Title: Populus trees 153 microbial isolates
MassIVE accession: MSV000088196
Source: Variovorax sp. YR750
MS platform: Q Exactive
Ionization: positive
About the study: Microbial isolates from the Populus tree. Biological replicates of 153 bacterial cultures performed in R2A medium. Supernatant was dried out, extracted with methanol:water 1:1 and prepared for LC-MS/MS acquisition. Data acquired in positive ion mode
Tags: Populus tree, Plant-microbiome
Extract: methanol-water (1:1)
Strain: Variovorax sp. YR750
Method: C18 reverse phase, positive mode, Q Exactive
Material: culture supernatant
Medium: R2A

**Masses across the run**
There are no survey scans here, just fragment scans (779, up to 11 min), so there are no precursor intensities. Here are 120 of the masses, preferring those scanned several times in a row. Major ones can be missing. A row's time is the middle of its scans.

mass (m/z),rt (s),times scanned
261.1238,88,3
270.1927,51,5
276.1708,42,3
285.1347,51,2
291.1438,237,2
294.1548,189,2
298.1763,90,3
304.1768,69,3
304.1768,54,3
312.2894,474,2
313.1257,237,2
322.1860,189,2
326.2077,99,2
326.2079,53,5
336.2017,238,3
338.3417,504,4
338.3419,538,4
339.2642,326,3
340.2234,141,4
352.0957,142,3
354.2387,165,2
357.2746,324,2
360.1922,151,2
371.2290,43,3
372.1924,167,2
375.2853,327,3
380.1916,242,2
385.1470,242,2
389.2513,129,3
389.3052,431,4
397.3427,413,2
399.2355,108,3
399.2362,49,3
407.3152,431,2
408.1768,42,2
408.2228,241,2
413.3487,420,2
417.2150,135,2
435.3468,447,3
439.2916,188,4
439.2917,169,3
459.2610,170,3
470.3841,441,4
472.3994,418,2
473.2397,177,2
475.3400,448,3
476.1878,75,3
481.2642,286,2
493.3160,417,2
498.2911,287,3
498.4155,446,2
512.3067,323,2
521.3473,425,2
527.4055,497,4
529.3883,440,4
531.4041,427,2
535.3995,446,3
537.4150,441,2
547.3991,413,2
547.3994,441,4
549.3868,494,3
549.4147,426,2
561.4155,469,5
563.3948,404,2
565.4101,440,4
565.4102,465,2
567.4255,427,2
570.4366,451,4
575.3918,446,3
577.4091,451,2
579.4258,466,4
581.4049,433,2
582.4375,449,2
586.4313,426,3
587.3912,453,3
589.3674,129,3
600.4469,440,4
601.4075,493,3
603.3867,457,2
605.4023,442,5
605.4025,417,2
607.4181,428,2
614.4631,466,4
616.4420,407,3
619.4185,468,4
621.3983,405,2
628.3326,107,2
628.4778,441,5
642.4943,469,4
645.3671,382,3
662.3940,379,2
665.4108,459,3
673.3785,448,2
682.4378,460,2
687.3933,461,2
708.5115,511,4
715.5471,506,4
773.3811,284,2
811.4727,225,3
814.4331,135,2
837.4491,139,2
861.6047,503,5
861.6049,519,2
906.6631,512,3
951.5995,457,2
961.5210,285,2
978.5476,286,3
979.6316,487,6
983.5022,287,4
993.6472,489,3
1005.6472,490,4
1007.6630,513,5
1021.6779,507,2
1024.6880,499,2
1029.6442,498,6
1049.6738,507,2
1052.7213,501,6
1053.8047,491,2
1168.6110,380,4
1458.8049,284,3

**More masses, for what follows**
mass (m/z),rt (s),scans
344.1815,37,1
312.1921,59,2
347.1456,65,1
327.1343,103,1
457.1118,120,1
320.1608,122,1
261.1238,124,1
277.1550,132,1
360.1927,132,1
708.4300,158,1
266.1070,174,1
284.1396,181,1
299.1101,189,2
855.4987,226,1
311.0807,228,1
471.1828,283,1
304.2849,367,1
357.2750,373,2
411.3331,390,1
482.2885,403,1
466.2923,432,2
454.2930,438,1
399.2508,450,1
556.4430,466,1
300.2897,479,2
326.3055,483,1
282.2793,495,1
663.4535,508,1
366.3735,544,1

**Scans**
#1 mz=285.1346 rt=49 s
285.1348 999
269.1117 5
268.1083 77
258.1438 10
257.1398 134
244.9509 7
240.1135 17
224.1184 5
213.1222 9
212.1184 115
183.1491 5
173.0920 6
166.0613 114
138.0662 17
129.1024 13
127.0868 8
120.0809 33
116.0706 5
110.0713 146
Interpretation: [M+H]+ of C15H16N4O2; a weak lead is CYCLO(-HIS-PHE), O=C1NC(Cc2cnc[nH]2)C(=O)NC1Cc1ccccc1 or something close to it. (p = 0.65).
Assigned peaks:
- 285.1348: C15H17N4O2+ (precursor)
- 268.1083: C15H14N3O2+ loss of NH3
- 257.1398: C14H17N4O+ loss of CO
- 240.1135: C14H14N3O+ loss of CH3NO
- 212.1184: C13H14N3+ loss of C2H3NO2
- 166.0613: C7H8N3O2+
- 138.0662: C6H8N3O+
- 127.0868: C6H11N2O+
- 120.0809: C8H10N+
- 110.0713: C5H8N3+

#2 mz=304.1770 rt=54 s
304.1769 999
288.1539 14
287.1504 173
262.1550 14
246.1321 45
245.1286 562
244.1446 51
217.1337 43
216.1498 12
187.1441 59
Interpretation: [M+H]+ of C15H21N5O2; a weak lead is N=C(N)NCCCC1NC(=O)C(Cc2ccccc2)NC1=O or something close to it. (p = 0.66).
Assigned peaks:
- 304.1769: C15H22N5O2+ (precursor)
- 287.1504: C15H19N4O2+ loss of NH3
- 245.1286: C14H17N2O2+ loss of CH5N3
- 244.1446: C14H18N3O+ loss of CH4N2O
- 217.1337: C13H17N2O+ loss of C2H5N3O
- 187.1441: C9H19N2O2+

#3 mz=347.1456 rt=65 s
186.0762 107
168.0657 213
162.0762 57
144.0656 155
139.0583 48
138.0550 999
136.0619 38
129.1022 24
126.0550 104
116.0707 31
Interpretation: [M+H-H2O]+ of C14H24N2O9; best candidate, uncertain: (NAM)-A, CC(=O)NC1C(O)OC(CO)C(O)C1OC(C)C(=O)NC(C)C(=O)O. (p = 0.50).
Candidates for C14H24N2O9 [M+H-H2O]+, with the chance of each:
- (NAM)-A, CC(=O)NC1C(O)OC(CO)C(O)C1OC(C)C(=O)NC(C)C(=O)O: 0.50
- something else: 0.50
Assigned peaks:
- 186.0762: C8H12NO4+
- 168.0657: C8H10NO3+
- 162.0762: C6H12NO4+
- 144.0656: C6H10NO3+
- 138.0550: C7H8NO2+
- 126.0550: C6H8NO2+

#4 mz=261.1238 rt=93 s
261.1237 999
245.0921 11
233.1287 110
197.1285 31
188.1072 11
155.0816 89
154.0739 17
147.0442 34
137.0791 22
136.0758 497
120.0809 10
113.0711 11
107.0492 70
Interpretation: Formula C14H16N2O3, ion [M+H]+. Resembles cyclo(tyrosyl-prolyl) (O=C1C(Cc2ccc(O)cc2)N=C(O)C2CCCN12) but not peak for peak; possibly an isomer.
Assigned peaks:
- 261.1237: C14H17N2O3+ (precursor)
- 233.1287: C13H17N2O2+ loss of CO
- 188.1072: C12H14NO+ loss of C2H3NO2
- 155.0816: C7H11N2O2+
- 147.0442: C9H7O2+
- 136.0758: C8H10NO+
- 113.0711: C5H9N2O+
- 107.0492: C7H7O+

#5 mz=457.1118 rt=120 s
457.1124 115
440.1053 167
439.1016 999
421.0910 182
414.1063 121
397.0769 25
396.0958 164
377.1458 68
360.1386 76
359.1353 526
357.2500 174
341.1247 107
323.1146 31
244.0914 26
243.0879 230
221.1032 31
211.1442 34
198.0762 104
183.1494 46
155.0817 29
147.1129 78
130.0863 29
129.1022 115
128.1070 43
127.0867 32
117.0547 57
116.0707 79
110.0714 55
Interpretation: [M+H]+ of C17H21N4O9P; a weak lead is flavin mononucleotide, Cc1cc2nc3c(O)nc(=O)nc-3n(CC(O)C(O)C(O)COP(=O)(O)O)c2cc1C or something close to it. (p = 0.53).
Candidates for C17H21N4O9P [M+H]+, with the chance of each:
- flavin mononucleotide, Cc1cc2nc3c(O)nc(=O)nc-3n(CC(O)C(O)C(O)COP(=O)(O)O)c2cc1C: 0.38
- Cc1cc2nc3c(=O)[nH]c(=O)nc-3n(CC(O)C(OP(=O)(O)O)C(O)CO)c2cc1C: 0.05
- Cc1ccc2c(nc3c(=O)[nH]c(=O)nc-3n2CC(O)C(O)C(O)COP(=O)(O)O)c1C: 0.05
- something else: 0.52
Assigned peaks:
- 457.1124: C17H22N4O9P+ (precursor)
- 439.1016: C17H20N4O8P+ loss of H2O
- 421.0910: C17H18N4O7P+ loss of 2 H2O
- 414.1063: C16H21N3O8P+ loss of HNCO
- 396.0958: C16H19N3O7P+ loss of CH3NO2
- 377.1458: C17H21N4O6+ loss of HPO3
- 359.1353: C17H19N4O5+ loss of H3PO4
- 243.0879: C12H11N4O2+
- 198.0762: C9H12NO4+
- 147.1129: C6H15N2O2+
- 129.1022: C6H13N2O+
- 128.1070: C7H14NO+
- 117.0547: C5H9O3+
- 116.0707: C5H10NO2+
- 110.0714: C5H8N3+

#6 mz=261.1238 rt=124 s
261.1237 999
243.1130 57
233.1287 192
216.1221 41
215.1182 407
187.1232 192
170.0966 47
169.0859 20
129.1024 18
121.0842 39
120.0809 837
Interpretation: [M+H]+ of C14H16N2O3; probably cyclo(-L-Phe-D-6-Hyp), O=C1C(Cc2ccccc2)N=C(O)C2(O)CCCN12 or a near isomer. (p = 0.72).
Assigned peaks:
- 261.1237: C14H17N2O3+ (precursor)
- 243.1130: C14H15N2O2+ loss of H2O
- 233.1287: C13H17N2O2+ loss of CO
- 215.1182: C13H15N2O+ loss of CH2O2
- 187.1232: C12H15N2+ loss of C2H2O3
- 170.0966: C12H12N+ loss of C2H5NO3
- 120.0809: C8H10N+

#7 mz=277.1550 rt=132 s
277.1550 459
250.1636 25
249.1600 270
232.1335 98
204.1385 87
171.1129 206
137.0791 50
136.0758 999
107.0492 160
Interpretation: C15H20N2O3, [M+H]+: Cyclo(Tyr-Leu) or an isomer (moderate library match). CC(C)CC1NC(=O)C(Cc2ccc(O)cc2)NC1=O.
Assigned peaks:
- 277.1550: C15H21N2O3+ (precursor)
- 249.1600: C14H21N2O2+ loss of CO
- 232.1335: C14H18NO2+ loss of CH3NO
- 171.1129: C8H15N2O2+
- 136.0758: C8H10NO+
- 107.0492: C7H7O+

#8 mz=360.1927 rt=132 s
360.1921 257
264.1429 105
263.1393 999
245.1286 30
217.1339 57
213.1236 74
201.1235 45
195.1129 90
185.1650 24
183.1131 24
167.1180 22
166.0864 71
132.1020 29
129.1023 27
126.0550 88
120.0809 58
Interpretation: [M+H]+ of C19H25N3O4; a weak lead is Pro-Pro-Phe, O=C(O)C(Cc1ccccc1)NC(=O)C1CCCN1C(=O)C1CCCN1 or something close to it. (p = 0.55).
Assigned peaks:
- 360.1921: C19H26N3O4+ (precursor)
- 263.1393: C14H19N2O3+ loss of C5H7NO
- 217.1339: C13H17N2O+
- 213.1236: C10H17N2O3+
- 201.1235: C9H17N2O3+
- 195.1129: C10H15N2O2+
- 166.0864: C9H12NO2+
- 126.0550: C6H8NO2+
- 120.0809: C8H10N+

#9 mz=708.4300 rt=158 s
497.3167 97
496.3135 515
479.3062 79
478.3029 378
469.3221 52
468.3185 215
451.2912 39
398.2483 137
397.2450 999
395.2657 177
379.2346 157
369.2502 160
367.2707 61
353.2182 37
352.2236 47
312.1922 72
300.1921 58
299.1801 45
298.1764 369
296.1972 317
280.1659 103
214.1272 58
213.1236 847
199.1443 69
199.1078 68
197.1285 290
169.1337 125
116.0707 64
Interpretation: [M+H]+ of C34H57N7O9; probably CC(C)C(NC(=O)C(NC(=O)C1CCCN1C(=O)C(N)C(C)O)C(C)C)C(=O)NC(C(=O)N1CCCC1C(=O)N1CCCC1C(=O)O)C(C)C or a near isomer. (p = 0.80). Class: Polypeptides.
Assigned peaks:
- 496.3135: C24H42N5O6+
- 379.2346: C19H31N4O4+
- 369.2502: C18H33N4O4+
- 300.1921: C14H26N3O4+
- 298.1764: C14H24N3O4+
- 296.1972: C15H26N3O3+
- 280.1659: C14H22N3O3+
- 213.1236: C10H17N2O3+
- 199.1443: C10H19N2O2+
- 199.1078: C9H15N2O3+
- 197.1285: C10H17N2O2+
- 169.1337: C9H17N2O+
- 116.0707: C5H10NO2+

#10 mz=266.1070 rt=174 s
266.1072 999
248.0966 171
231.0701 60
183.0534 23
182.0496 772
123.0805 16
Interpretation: [M+H]+ of C11H15N5OS, probably CSc1nc(NCC=C(C)CO)c2[nH]cnc2n1. (p = 0.80).
Candidates for C11H15N5OS [M+H]+, with the chance of each:
- CSc1nc(NCC=C(C)CO)c2[nH]cnc2n1: 0.80
- something else: 0.20
Assigned peaks:
- 266.1072: C11H16N5OS+ (precursor)
- 248.0966: C11H14N5S+ loss of H2O
- 231.0701: C11H11N4S+ loss of H2O + NH3
- 182.0496: C6H8N5S+ loss of C5H8O

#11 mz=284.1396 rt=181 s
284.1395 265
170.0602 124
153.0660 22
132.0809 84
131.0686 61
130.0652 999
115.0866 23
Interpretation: [M+H]+, C16H17N3O2, O=C1NC(Cc2c[nH]c3ccccc23)C(=O)N2CCCC12, cyclo(L-Trp-L-Pro) [level 2].
Assigned peaks:
- 284.1395: C16H18N3O2+ (precursor)
- 170.0602: C11H8NO+
- 153.0660: C7H9N2O2+
- 132.0809: C9H10N+
- 130.0652: C9H8N+ indolylmethyl (quinolinium)
- 115.0866: C5H11N2O+

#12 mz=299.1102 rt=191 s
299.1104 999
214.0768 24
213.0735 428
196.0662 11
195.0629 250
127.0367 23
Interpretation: [M+Na]+ of C12H20O7, probably 3R-[3R-(3R-Hydroxybutyryloxy)-butyryloxy)buteric acid, CC(O)CC(=O)OC(C)CC(=O)OC(C)CC(=O)O. (p = 0.71).
Candidates for C12H20O7 [M+Na]+, with the chance of each:
- 3R-[3R-(3R-Hydroxybutyryloxy)-butyryloxy)buteric acid, CC(O)CC(=O)OC(C)CC(=O)OC(C)CC(=O)O: 0.71
- something else: 0.29
Assigned peaks:
- 299.1104: C12H20NaO7+ (precursor)
- 213.0735: C8H14NaO5+ loss of C4H6O2
- 195.0629: C8H12NaO4+
- 127.0367: C4H8NaO3+

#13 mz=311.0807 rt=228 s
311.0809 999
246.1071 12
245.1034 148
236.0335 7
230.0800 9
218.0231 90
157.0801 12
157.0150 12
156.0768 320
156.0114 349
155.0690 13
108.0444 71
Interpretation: Putatively Sulfadimethoxine (C12H14N4O4S, [M+H]+): O(C)c1nc(NS(=O)(=O)c2ccc(N)cc2)cc(OC)n1.
Assigned peaks:
- 311.0809: C12H15N4O4S+ (precursor)
- 245.1034: C12H13N4O2+ loss of H2O2S
- 218.0231: C6H8N3O4S+ loss of C6H7N
- 156.0768: C6H10N3O2+
- 156.0114: C6H6NO2S+
- 108.0444: C6H6NO+

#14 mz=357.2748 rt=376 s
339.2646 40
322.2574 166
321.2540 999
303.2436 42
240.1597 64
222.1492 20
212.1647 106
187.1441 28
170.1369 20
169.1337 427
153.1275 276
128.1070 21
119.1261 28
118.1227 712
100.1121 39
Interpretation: [M+H]+ of C19H36N2O4; best candidate, uncertain: CCCCCCCC=CC(=O)NC(CO)C(=O)NC(CO)CC(C)C. (p = 0.63).
Candidates for C19H36N2O4 [M+H]+, with the chance of each:
- CCCCCCCC=CC(=O)NC(CO)C(=O)NC(CO)CC(C)C: 0.63
- something else: 0.37
Assigned peaks:
- 321.2540: C19H33N2O2+ loss of 2 H2O
- 303.2436: C19H31N2O+ loss of 3 H2O
- 240.1597: C13H22NO3+
- 212.1647: C12H22NO2+
- 169.1337: C9H17N2O+
- 153.1275: C10H17O+
- 118.1227: C6H16NO+

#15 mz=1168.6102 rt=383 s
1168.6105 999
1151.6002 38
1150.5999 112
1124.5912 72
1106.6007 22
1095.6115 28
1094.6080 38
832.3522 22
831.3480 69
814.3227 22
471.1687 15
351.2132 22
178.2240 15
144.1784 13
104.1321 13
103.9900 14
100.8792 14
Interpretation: [M+H]+ of C52H85N11O19; probably Tripropeptin D, CC(C)CCCCCCCCCCC1CC(=O)NC(C(C)O)C(=O)N2CCCC2C(=O)N2CCCC2C(=O)NC(CCCN=C(N)N)C(=O)NC(C(O)C(=O)O)C(=O)NC(CO)C(=O)N2CCC(O)C2C(=O)NC(C(O)C(=O)O)C(=O)O1 or a near isomer. (p = 0.82).
Assigned peaks:
- 1168.6105: C52H86N11O19+ (precursor)
- 1150.5999: C52H84N11O18+ loss of H2O
- 1094.6080: C50H84N11O16+ loss of C2H2O3

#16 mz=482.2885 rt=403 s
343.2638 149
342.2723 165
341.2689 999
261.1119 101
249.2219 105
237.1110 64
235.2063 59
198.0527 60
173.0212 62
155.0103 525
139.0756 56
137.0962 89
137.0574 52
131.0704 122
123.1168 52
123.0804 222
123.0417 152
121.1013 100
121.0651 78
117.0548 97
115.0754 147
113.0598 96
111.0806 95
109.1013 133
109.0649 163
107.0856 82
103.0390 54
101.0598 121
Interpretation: A weak lead: LPE 17:1;O, C22H44NO8P, [M+H]+. (p = 0.80).
Assigned peaks:
- 341.2689: C20H37O4+
- 261.1119: C15H17O4+
- 249.2219: C17H29O+
- 235.2063: C16H27O+
- 198.0527: C5H13NO5P+
- 173.0212: C3H10O6P+
- 155.0103: C3H8O5P+
- 139.0756: C8H11O2+
- 137.0962: C9H13O+
- 131.0704: C6H11O3+
- 123.1168: C9H15+
- 123.0804: C8H11O+
- 121.1013: C9H13+
- 121.0651: C8H9O+
- 117.0548: C5H9O3+
- 115.0754: C6H11O2+
- 113.0598: C6H9O2+
- 111.0806: C7H11O+
- 109.1013: C8H13+
- 109.0649: C7H9O+
- 107.0856: C8H11+
- 103.0390: C4H7O3+
- 101.0598: C5H9O2+

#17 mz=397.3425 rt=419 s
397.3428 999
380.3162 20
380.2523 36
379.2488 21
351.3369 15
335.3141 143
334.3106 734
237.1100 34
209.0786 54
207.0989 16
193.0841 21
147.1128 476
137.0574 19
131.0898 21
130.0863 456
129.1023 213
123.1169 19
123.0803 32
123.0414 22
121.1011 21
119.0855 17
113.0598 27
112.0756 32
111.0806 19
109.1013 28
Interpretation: A weak lead: FA 17:1 amide of lysine, C23H44N2O3, [M+H]+. (p = 0.57).
Assigned peaks:
- 397.3428: C23H45N2O3+ (precursor)
- 334.3106: C22H40NO+ loss of CH5NO2
- 147.1128: C6H15N2O2+
- 130.0863: C6H12NO2+
- 129.1023: C6H13N2O+
- 123.0803: C8H11O+
- 112.0756: C6H10NO+

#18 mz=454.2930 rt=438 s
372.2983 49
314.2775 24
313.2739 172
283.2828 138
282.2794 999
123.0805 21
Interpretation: Probably LPE 16:0, C21H44NO7P, as [M+H]+. (p = 0.85).
Assigned peaks:
- 313.2739: C19H37O3+
- 282.2794: C18H36NO+

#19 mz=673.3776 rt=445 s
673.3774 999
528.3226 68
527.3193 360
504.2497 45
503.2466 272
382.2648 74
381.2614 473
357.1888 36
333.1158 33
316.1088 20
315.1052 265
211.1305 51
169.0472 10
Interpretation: [M+Na]+ of C32H58O13; a weak lead is Rha-Rha-C10-C10, CCCCCCCC(CC(=O)O)OC(=O)CC(CCCCCCC)OC1OC(C)C(O)C(O)C1OC1OC(C)C(O)C(O)C1O or something close to it. (p = 0.67).
Assigned peaks:
- 673.3774: C32H58NaO13+ (precursor)
- 527.3193: C26H48NaO9+
- 503.2466: C22H40NaO11+
- 381.2614: C20H38NaO5+
- 357.1888: C16H30NaO7+
- 333.1158: C12H22NaO9+
- 315.1052: C12H20NaO8+
- 211.1305: C10H20NaO3+

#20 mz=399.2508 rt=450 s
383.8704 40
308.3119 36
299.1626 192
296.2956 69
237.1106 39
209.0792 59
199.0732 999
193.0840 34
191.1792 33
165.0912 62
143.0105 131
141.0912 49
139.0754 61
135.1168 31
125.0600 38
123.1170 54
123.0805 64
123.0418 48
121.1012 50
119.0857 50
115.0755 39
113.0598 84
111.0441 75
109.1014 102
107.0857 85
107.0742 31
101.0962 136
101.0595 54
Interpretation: [M+H]+ of C18H39O7P, probably Tri(butoxyethyl)phosphate, CCCCOCCOP(=O)(OCCOCCCC)OCCOCCCC. (p = 0.88).
Candidates for C18H39O7P [M+H]+, with the chance of each:
- Tri(butoxyethyl)phosphate, CCCCOCCOP(=O)(OCCOCCCC)OCCOCCCC: 0.88
- something else: 0.12
Assigned peaks:
- 299.1626: C12H28O6P+
- 199.0732: C6H16O5P+
- 165.0912: C10H13O2+
- 143.0105: C2H8O5P+
- 141.0912: C8H13O2+
- 139.0754: C8H11O2+
- 123.1170: C9H15+
- 123.0805: C8H11O+
- 121.1012: C9H13+
- 119.0857: C9H11+
- 113.0598: C6H9O2+
- 111.0441: C6H7O2+
- 109.1014: C8H13+
- 107.0857: C8H11+
- 101.0962: C6H13O+
- 101.0595: C5H9O2+

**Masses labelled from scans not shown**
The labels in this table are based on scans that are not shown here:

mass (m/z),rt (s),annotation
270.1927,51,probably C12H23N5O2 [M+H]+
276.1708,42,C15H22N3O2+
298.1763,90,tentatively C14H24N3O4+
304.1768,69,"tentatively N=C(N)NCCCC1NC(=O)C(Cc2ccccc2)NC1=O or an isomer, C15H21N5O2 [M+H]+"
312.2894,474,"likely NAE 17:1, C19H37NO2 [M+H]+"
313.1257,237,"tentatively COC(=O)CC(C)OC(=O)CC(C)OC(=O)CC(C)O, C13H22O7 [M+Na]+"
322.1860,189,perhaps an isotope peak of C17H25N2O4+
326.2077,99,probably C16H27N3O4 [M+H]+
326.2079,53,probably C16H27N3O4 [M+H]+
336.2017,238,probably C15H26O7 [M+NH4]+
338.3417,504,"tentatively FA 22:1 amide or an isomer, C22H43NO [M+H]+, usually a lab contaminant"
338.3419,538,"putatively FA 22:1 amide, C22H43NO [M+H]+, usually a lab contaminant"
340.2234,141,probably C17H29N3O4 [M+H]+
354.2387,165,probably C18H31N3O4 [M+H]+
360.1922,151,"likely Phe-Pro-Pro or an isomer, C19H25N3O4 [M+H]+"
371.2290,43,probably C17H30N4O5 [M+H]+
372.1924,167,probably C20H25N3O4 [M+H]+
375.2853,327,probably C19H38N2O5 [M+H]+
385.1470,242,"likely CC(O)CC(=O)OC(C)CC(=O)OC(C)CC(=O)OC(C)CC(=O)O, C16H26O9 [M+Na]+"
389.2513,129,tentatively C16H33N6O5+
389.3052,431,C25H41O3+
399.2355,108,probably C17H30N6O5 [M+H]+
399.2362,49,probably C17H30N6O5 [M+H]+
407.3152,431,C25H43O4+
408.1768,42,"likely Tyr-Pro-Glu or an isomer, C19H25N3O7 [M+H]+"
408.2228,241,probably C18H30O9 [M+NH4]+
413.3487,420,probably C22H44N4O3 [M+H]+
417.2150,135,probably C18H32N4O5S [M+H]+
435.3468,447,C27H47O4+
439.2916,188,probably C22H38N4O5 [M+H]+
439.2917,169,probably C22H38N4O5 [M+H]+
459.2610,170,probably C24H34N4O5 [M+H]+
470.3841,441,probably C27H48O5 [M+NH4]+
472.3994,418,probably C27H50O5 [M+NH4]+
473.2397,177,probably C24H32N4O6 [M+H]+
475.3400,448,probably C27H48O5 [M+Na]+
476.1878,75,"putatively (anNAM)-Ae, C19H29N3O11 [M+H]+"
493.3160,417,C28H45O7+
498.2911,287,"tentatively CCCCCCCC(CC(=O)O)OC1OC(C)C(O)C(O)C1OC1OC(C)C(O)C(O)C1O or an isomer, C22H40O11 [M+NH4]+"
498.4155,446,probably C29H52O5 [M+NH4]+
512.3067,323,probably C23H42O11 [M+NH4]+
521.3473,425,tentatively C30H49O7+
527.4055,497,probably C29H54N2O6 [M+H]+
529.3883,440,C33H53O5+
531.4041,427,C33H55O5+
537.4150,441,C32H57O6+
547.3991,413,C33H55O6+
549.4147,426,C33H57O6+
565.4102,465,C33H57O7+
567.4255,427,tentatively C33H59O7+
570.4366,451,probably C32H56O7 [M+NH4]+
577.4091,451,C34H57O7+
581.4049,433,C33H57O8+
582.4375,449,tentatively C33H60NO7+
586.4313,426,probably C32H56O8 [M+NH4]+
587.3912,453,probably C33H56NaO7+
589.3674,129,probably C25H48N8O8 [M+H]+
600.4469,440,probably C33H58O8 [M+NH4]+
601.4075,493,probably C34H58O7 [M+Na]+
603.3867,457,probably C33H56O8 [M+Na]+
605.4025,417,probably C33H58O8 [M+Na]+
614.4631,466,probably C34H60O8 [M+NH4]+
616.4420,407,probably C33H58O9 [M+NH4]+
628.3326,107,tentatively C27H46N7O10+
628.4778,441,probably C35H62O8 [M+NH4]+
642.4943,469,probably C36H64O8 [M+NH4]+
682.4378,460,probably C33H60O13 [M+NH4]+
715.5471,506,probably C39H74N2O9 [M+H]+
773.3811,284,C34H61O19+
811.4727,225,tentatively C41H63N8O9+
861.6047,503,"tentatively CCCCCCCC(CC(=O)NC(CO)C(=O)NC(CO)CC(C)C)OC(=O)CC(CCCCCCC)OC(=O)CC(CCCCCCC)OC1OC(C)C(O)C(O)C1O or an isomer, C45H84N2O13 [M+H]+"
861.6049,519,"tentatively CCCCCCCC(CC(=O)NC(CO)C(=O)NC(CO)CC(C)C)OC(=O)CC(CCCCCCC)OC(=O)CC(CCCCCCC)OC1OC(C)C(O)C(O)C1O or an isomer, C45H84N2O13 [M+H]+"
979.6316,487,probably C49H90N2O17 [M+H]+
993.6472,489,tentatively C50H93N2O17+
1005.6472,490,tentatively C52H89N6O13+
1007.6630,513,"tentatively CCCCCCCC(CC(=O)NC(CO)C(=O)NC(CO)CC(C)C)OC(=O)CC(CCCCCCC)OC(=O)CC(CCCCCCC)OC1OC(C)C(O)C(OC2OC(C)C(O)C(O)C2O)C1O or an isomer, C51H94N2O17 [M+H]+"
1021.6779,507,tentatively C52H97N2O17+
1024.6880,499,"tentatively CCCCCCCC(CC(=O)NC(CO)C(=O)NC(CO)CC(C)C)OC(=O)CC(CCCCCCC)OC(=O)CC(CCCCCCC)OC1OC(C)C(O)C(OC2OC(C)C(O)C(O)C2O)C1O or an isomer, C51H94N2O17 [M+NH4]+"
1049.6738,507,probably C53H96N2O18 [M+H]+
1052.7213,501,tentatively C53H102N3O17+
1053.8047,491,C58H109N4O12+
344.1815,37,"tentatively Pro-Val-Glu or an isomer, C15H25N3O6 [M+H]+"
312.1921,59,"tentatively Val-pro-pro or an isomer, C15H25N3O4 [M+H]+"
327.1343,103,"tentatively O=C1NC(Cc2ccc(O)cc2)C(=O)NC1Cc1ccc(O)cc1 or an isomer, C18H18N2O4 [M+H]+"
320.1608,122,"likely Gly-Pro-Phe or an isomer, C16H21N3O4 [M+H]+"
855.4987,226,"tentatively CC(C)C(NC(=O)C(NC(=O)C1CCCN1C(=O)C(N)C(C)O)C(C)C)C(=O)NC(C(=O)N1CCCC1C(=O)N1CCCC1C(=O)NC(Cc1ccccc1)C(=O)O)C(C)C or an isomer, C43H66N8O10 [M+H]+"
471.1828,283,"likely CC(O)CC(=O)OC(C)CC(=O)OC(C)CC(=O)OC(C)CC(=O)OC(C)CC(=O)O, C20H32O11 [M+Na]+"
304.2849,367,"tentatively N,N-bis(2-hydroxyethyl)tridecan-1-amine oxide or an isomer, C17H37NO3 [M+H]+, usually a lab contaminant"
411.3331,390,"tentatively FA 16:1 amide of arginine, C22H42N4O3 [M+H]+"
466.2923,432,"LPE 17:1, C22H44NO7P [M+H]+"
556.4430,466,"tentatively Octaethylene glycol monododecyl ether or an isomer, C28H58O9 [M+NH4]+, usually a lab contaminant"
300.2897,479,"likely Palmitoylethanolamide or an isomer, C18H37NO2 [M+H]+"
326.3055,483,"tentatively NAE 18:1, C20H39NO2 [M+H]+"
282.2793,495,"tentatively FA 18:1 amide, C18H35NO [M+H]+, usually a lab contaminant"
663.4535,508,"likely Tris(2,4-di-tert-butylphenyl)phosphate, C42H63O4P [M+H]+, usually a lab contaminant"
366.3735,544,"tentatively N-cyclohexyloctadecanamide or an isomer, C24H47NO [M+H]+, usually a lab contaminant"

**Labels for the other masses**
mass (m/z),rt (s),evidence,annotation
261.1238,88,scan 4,"tentatively cyclo(tyrosyl-prolyl) or an isomer, C14H16N2O3 [M+H]+"
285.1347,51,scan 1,"tentatively CYCLO(-HIS-PHE) or an isomer, C15H16N4O2 [M+H]+"
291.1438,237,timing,probably [M+H]+ of the molecule that gives 313.1257 (tentatively COC(=O)CC(C)OC(=O)CC(C)OC(=O)CC(C)O)
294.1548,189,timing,probably [M+NH4]+ of the molecule that gives 299.1101 (C12H20O7)
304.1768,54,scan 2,"tentatively N=C(N)NCCCC1NC(=O)C(Cc2ccccc2)NC1=O or an isomer, C15H21N5O2 [M+H]+"
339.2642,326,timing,probably [M+H-2H2O]+ of the molecule that gives 375.2853 (C19H38N2O5)
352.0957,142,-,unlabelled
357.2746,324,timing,probably [M+H-H2O]+ of the molecule that gives 375.2853 (C19H38N2O5)
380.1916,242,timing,probably [M+NH4]+ of the molecule that gives 385.1470 (C16H26O9)
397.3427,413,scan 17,"tentatively FA 17:1 amide of lysine, C23H44N2O3 [M+H]+"
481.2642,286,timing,probably [M+H]+ of the molecule that gives 498.2911 (C22H40O11)
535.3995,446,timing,probably [M+H-H2O]+ of the molecule that gives 570.4366 (C32H56O7)
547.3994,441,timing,probably [M+H-2H2O]+ of the molecule that gives 600.4469 (C33H58O8)
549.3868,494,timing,probably [M+Na]+ of the molecule that gives 527.4055 (C29H54N2O6)
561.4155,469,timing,probably [M+H-2H2O]+ of the molecule that gives 614.4631 (C34H60O8)
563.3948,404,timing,probably [M+H-2H2O]+ of the molecule that gives 616.4420 (C33H58O9)
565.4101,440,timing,probably [M+H-H2O]+ of the molecule that gives 600.4469 (C33H58O8)
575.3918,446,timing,probably [M+Na]+ of the molecule that gives 570.4366 (C32H56O7)
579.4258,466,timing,probably [M+H-H2O]+ of the molecule that gives 614.4631 (C34H60O8)
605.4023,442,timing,probably [M+Na]+ of the molecule that gives 600.4469 (C33H58O8)
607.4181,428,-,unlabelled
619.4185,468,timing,probably [M+Na]+ of the molecule that gives 614.4631 (C34H60O8)
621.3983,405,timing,probably [M+Na]+ of the molecule that gives 616.4420 (C33H58O9)
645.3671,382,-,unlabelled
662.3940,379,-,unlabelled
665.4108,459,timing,probably [M+H]+ of the molecule that gives 682.4378 (C33H60O13)
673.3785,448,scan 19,"tentatively Rha-Rha-C10-C10 or an isomer, C32H58O13 [M+Na]+"
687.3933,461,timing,probably [M+Na]+ of the molecule that gives 682.4378 (C33H60O13)
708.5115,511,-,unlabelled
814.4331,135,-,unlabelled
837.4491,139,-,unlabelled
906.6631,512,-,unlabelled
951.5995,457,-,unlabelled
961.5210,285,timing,probably [2M+H]+ of the molecule that gives 498.2911 (C22H40O11)
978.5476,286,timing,probably [2M+NH4]+ of the molecule that gives 498.2911 (C22H40O11)
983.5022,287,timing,probably [2M+Na]+ of the molecule that gives 498.2911 (C22H40O11)
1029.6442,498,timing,probably [M+Na]+ of the molecule that gives 1024.6880 (C51H94N2O17)
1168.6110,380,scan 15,"likely Tripropeptin D or an isomer, C52H85N11O19 [M+H]+"
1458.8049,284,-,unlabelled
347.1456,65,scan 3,"tentatively (NAM)-A, C14H24N2O9 [M+H-H2O]+"
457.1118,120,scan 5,"tentatively flavin mononucleotide or an isomer, C17H21N4O9P [M+H]+"
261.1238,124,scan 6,"likely cyclo(-L-Phe-D-6-Hyp) or an isomer, C14H16N2O3 [M+H]+"
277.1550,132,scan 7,"tentatively Cyclo(Tyr-Leu) or an isomer, C15H20N2O3 [M+H]+"
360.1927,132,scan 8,"tentatively Pro-Pro-Phe or an isomer, C19H25N3O4 [M+H]+"
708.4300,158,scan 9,"likely CC(C)C(NC(=O)C(NC(=O)C1CCCN1C(=O)C(N)C(C)O)C(C)C)C(=O)NC(C(=O)N1CCCC1C(=O)N1CCCC1C(=O)O)C(C)C or an isomer, C34H57N7O9 [M+H]+"
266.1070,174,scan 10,"likely CSc1nc(NCC=C(C)CO)c2[nH]cnc2n1, C11H15N5OS [M+H]+"
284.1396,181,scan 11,"putatively cyclo(L-Trp-L-Pro), C16H17N3O2 [M+H]+"
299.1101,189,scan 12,"likely 3R-[3R-(3R-Hydroxybutyryloxy)-butyryloxy)buteric acid, C12H20O7 [M+Na]+"
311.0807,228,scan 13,"putatively Sulfadimethoxine, C12H14N4O4S [M+H]+, often an added standard"
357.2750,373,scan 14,"tentatively CCCCCCCC=CC(=O)NC(CO)C(=O)NC(CO)CC(C)C, C19H36N2O4 [M+H]+"
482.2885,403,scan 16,"tentatively LPE 17:1;O, C22H44NO8P [M+H]+"
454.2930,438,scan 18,"likely LPE 16:0, C21H44NO7P [M+H]+"
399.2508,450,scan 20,"likely Tri(butoxyethyl)phosphate, C18H39O7P [M+H]+, usually a lab contaminant"

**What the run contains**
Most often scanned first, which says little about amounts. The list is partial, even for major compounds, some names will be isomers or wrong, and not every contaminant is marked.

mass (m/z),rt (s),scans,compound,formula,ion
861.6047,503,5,tentatively CCCCCCCC(CC(=O)NC(CO)C(=O)NC(CO)CC(C)C)OC(=O)CC(CCCCCCC)OC(=O)CC(CCCCCCC)OC1OC(C)C(O)C(O)C1O or an isomer,C45H84N2O13,[M+H]+
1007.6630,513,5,tentatively CCCCCCCC(CC(=O)NC(CO)C(=O)NC(CO)CC(C)C)OC(=O)CC(CCCCCCC)OC(=O)CC(CCCCCCC)OC1OC(C)C(O)C(OC2OC(C)C(O)C(O)C2O)C1O or an isomer,C51H94N2O17,[M+H]+
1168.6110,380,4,likely Tripropeptin D or an isomer,C52H85N11O19,[M+H]+
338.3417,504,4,"tentatively FA 22:1 amide or an isomer, usually a lab contaminant",C22H43NO,[M+H]+
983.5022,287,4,tentatively CCCCCCCC(CC(=O)O)OC1OC(C)C(O)C(O)C1OC1OC(C)C(O)C(O)C1O or an isomer,C22H40O11,probably [2M+Na]+
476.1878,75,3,putatively (anNAM)-Ae,C19H29N3O11,[M+H]+
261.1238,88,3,tentatively cyclo(tyrosyl-prolyl) or an isomer,C14H16N2O3,[M+H]+
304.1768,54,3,tentatively N=C(N)NCCCC1NC(=O)C(Cc2ccccc2)NC1=O or an isomer,C15H21N5O2,[M+H]+
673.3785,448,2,tentatively Rha-Rha-C10-C10 or an isomer,C32H58O13,[M+Na]+
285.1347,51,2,tentatively CYCLO(-HIS-PHE) or an isomer,C15H16N4O2,[M+H]+
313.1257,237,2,tentatively COC(=O)CC(C)OC(=O)CC(C)OC(=O)CC(C)O,C13H22O7,[M+Na]+
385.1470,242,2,likely CC(O)CC(=O)OC(C)CC(=O)OC(C)CC(=O)OC(C)CC(=O)O,C16H26O9,[M+Na]+
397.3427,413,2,tentatively FA 17:1 amide of lysine,C23H44N2O3,[M+H]+
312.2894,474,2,likely NAE 17:1,C19H37NO2,[M+H]+
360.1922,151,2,likely Phe-Pro-Pro or an isomer,C19H25N3O4,[M+H]+
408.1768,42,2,likely Tyr-Pro-Glu or an isomer,C19H25N3O7,[M+H]+
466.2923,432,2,LPE 17:1,C22H44NO7P,[M+H]+
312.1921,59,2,tentatively Val-pro-pro or an isomer,C15H25N3O4,[M+H]+
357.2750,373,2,tentatively CCCCCCCC=CC(=O)NC(CO)C(=O)NC(CO)CC(C)C,C19H36N2O4,[M+H]+
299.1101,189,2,likely 3R-[3R-(3R-Hydroxybutyryloxy)-butyryloxy)buteric acid,C12H20O7,[M+Na]+
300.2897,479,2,likely Palmitoylethanolamide or an isomer,C18H37NO2,[M+H]+
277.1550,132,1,tentatively Cyclo(Tyr-Leu) or an isomer,C15H20N2O3,[M+H]+
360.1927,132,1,tentatively Pro-Pro-Phe or an isomer,C19H25N3O4,[M+H]+
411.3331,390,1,tentatively FA 16:1 amide of arginine,C22H42N4O3,[M+H]+
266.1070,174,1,likely CSc1nc(NCC=C(C)CO)c2[nH]cnc2n1,C11H15N5OS,[M+H]+
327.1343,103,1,tentatively O=C1NC(Cc2ccc(O)cc2)C(=O)NC1Cc1ccc(O)cc1 or an isomer,C18H18N2O4,[M+H]+
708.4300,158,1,likely CC(C)C(NC(=O)C(NC(=O)C1CCCN1C(=O)C(N)C(C)O)C(C)C)C(=O)NC(C(=O)N1CCCC1C(=O)N1CCCC1C(=O)O)C(C)C or an isomer,C34H57N7O9,[M+H]+
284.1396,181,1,putatively cyclo(L-Trp-L-Pro),C16H17N3O2,[M+H]+
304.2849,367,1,"tentatively N,N-bis(2-hydroxyethyl)tridecan-1-amine oxide or an isomer, usually a lab contaminant",C17H37NO3,[M+H]+
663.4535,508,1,"likely Tris(2,4-di-tert-butylphenyl)phosphate, usually a lab contaminant",C42H63O4P,[M+H]+
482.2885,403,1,tentatively LPE 17:1;O,C22H44NO8P,[M+H]+
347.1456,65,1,tentatively (NAM)-A,C14H24N2O9,[M+H-H2O]+
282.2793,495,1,"tentatively FA 18:1 amide, usually a lab contaminant",C18H35NO,[M+H]+
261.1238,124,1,likely cyclo(-L-Phe-D-6-Hyp) or an isomer,C14H16N2O3,[M+H]+
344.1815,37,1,tentatively Pro-Val-Glu or an isomer,C15H25N3O6,[M+H]+
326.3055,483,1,tentatively NAE 18:1,C20H39NO2,[M+H]+
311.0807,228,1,"putatively Sulfadimethoxine, often an added standard",C12H14N4O4S,[M+H]+
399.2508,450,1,"likely Tri(butoxyethyl)phosphate, usually a lab contaminant",C18H39O7P,[M+H]+
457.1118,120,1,tentatively flavin mononucleotide or an isomer,C17H21N4O9P,[M+H]+
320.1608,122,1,likely Gly-Pro-Phe or an isomer,C16H21N3O4,[M+H]+
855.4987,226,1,tentatively CC(C)C(NC(=O)C(NC(=O)C1CCCN1C(=O)C(N)C(C)O)C(C)C)C(=O)NC(C(=O)N1CCCC1C(=O)N1CCCC1C(=O)NC(Cc1ccccc1)C(=O)O)C(C)C or an isomer,C43H66N8O10,[M+H]+
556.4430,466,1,"tentatively Octaethylene glycol monododecyl ether or an isomer, usually a lab contaminant",C28H58O9,[M+NH4]+
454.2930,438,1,likely LPE 16:0,C21H44NO7P,[M+H]+
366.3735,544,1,"tentatively N-cyclohexyloctadecanamide or an isomer, usually a lab contaminant",C24H47NO,[M+H]+
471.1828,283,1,likely CC(O)CC(=O)OC(C)CC(=O)OC(C)CC(=O)OC(C)CC(=O)OC(C)CC(=O)O,C20H32O11,[M+Na]+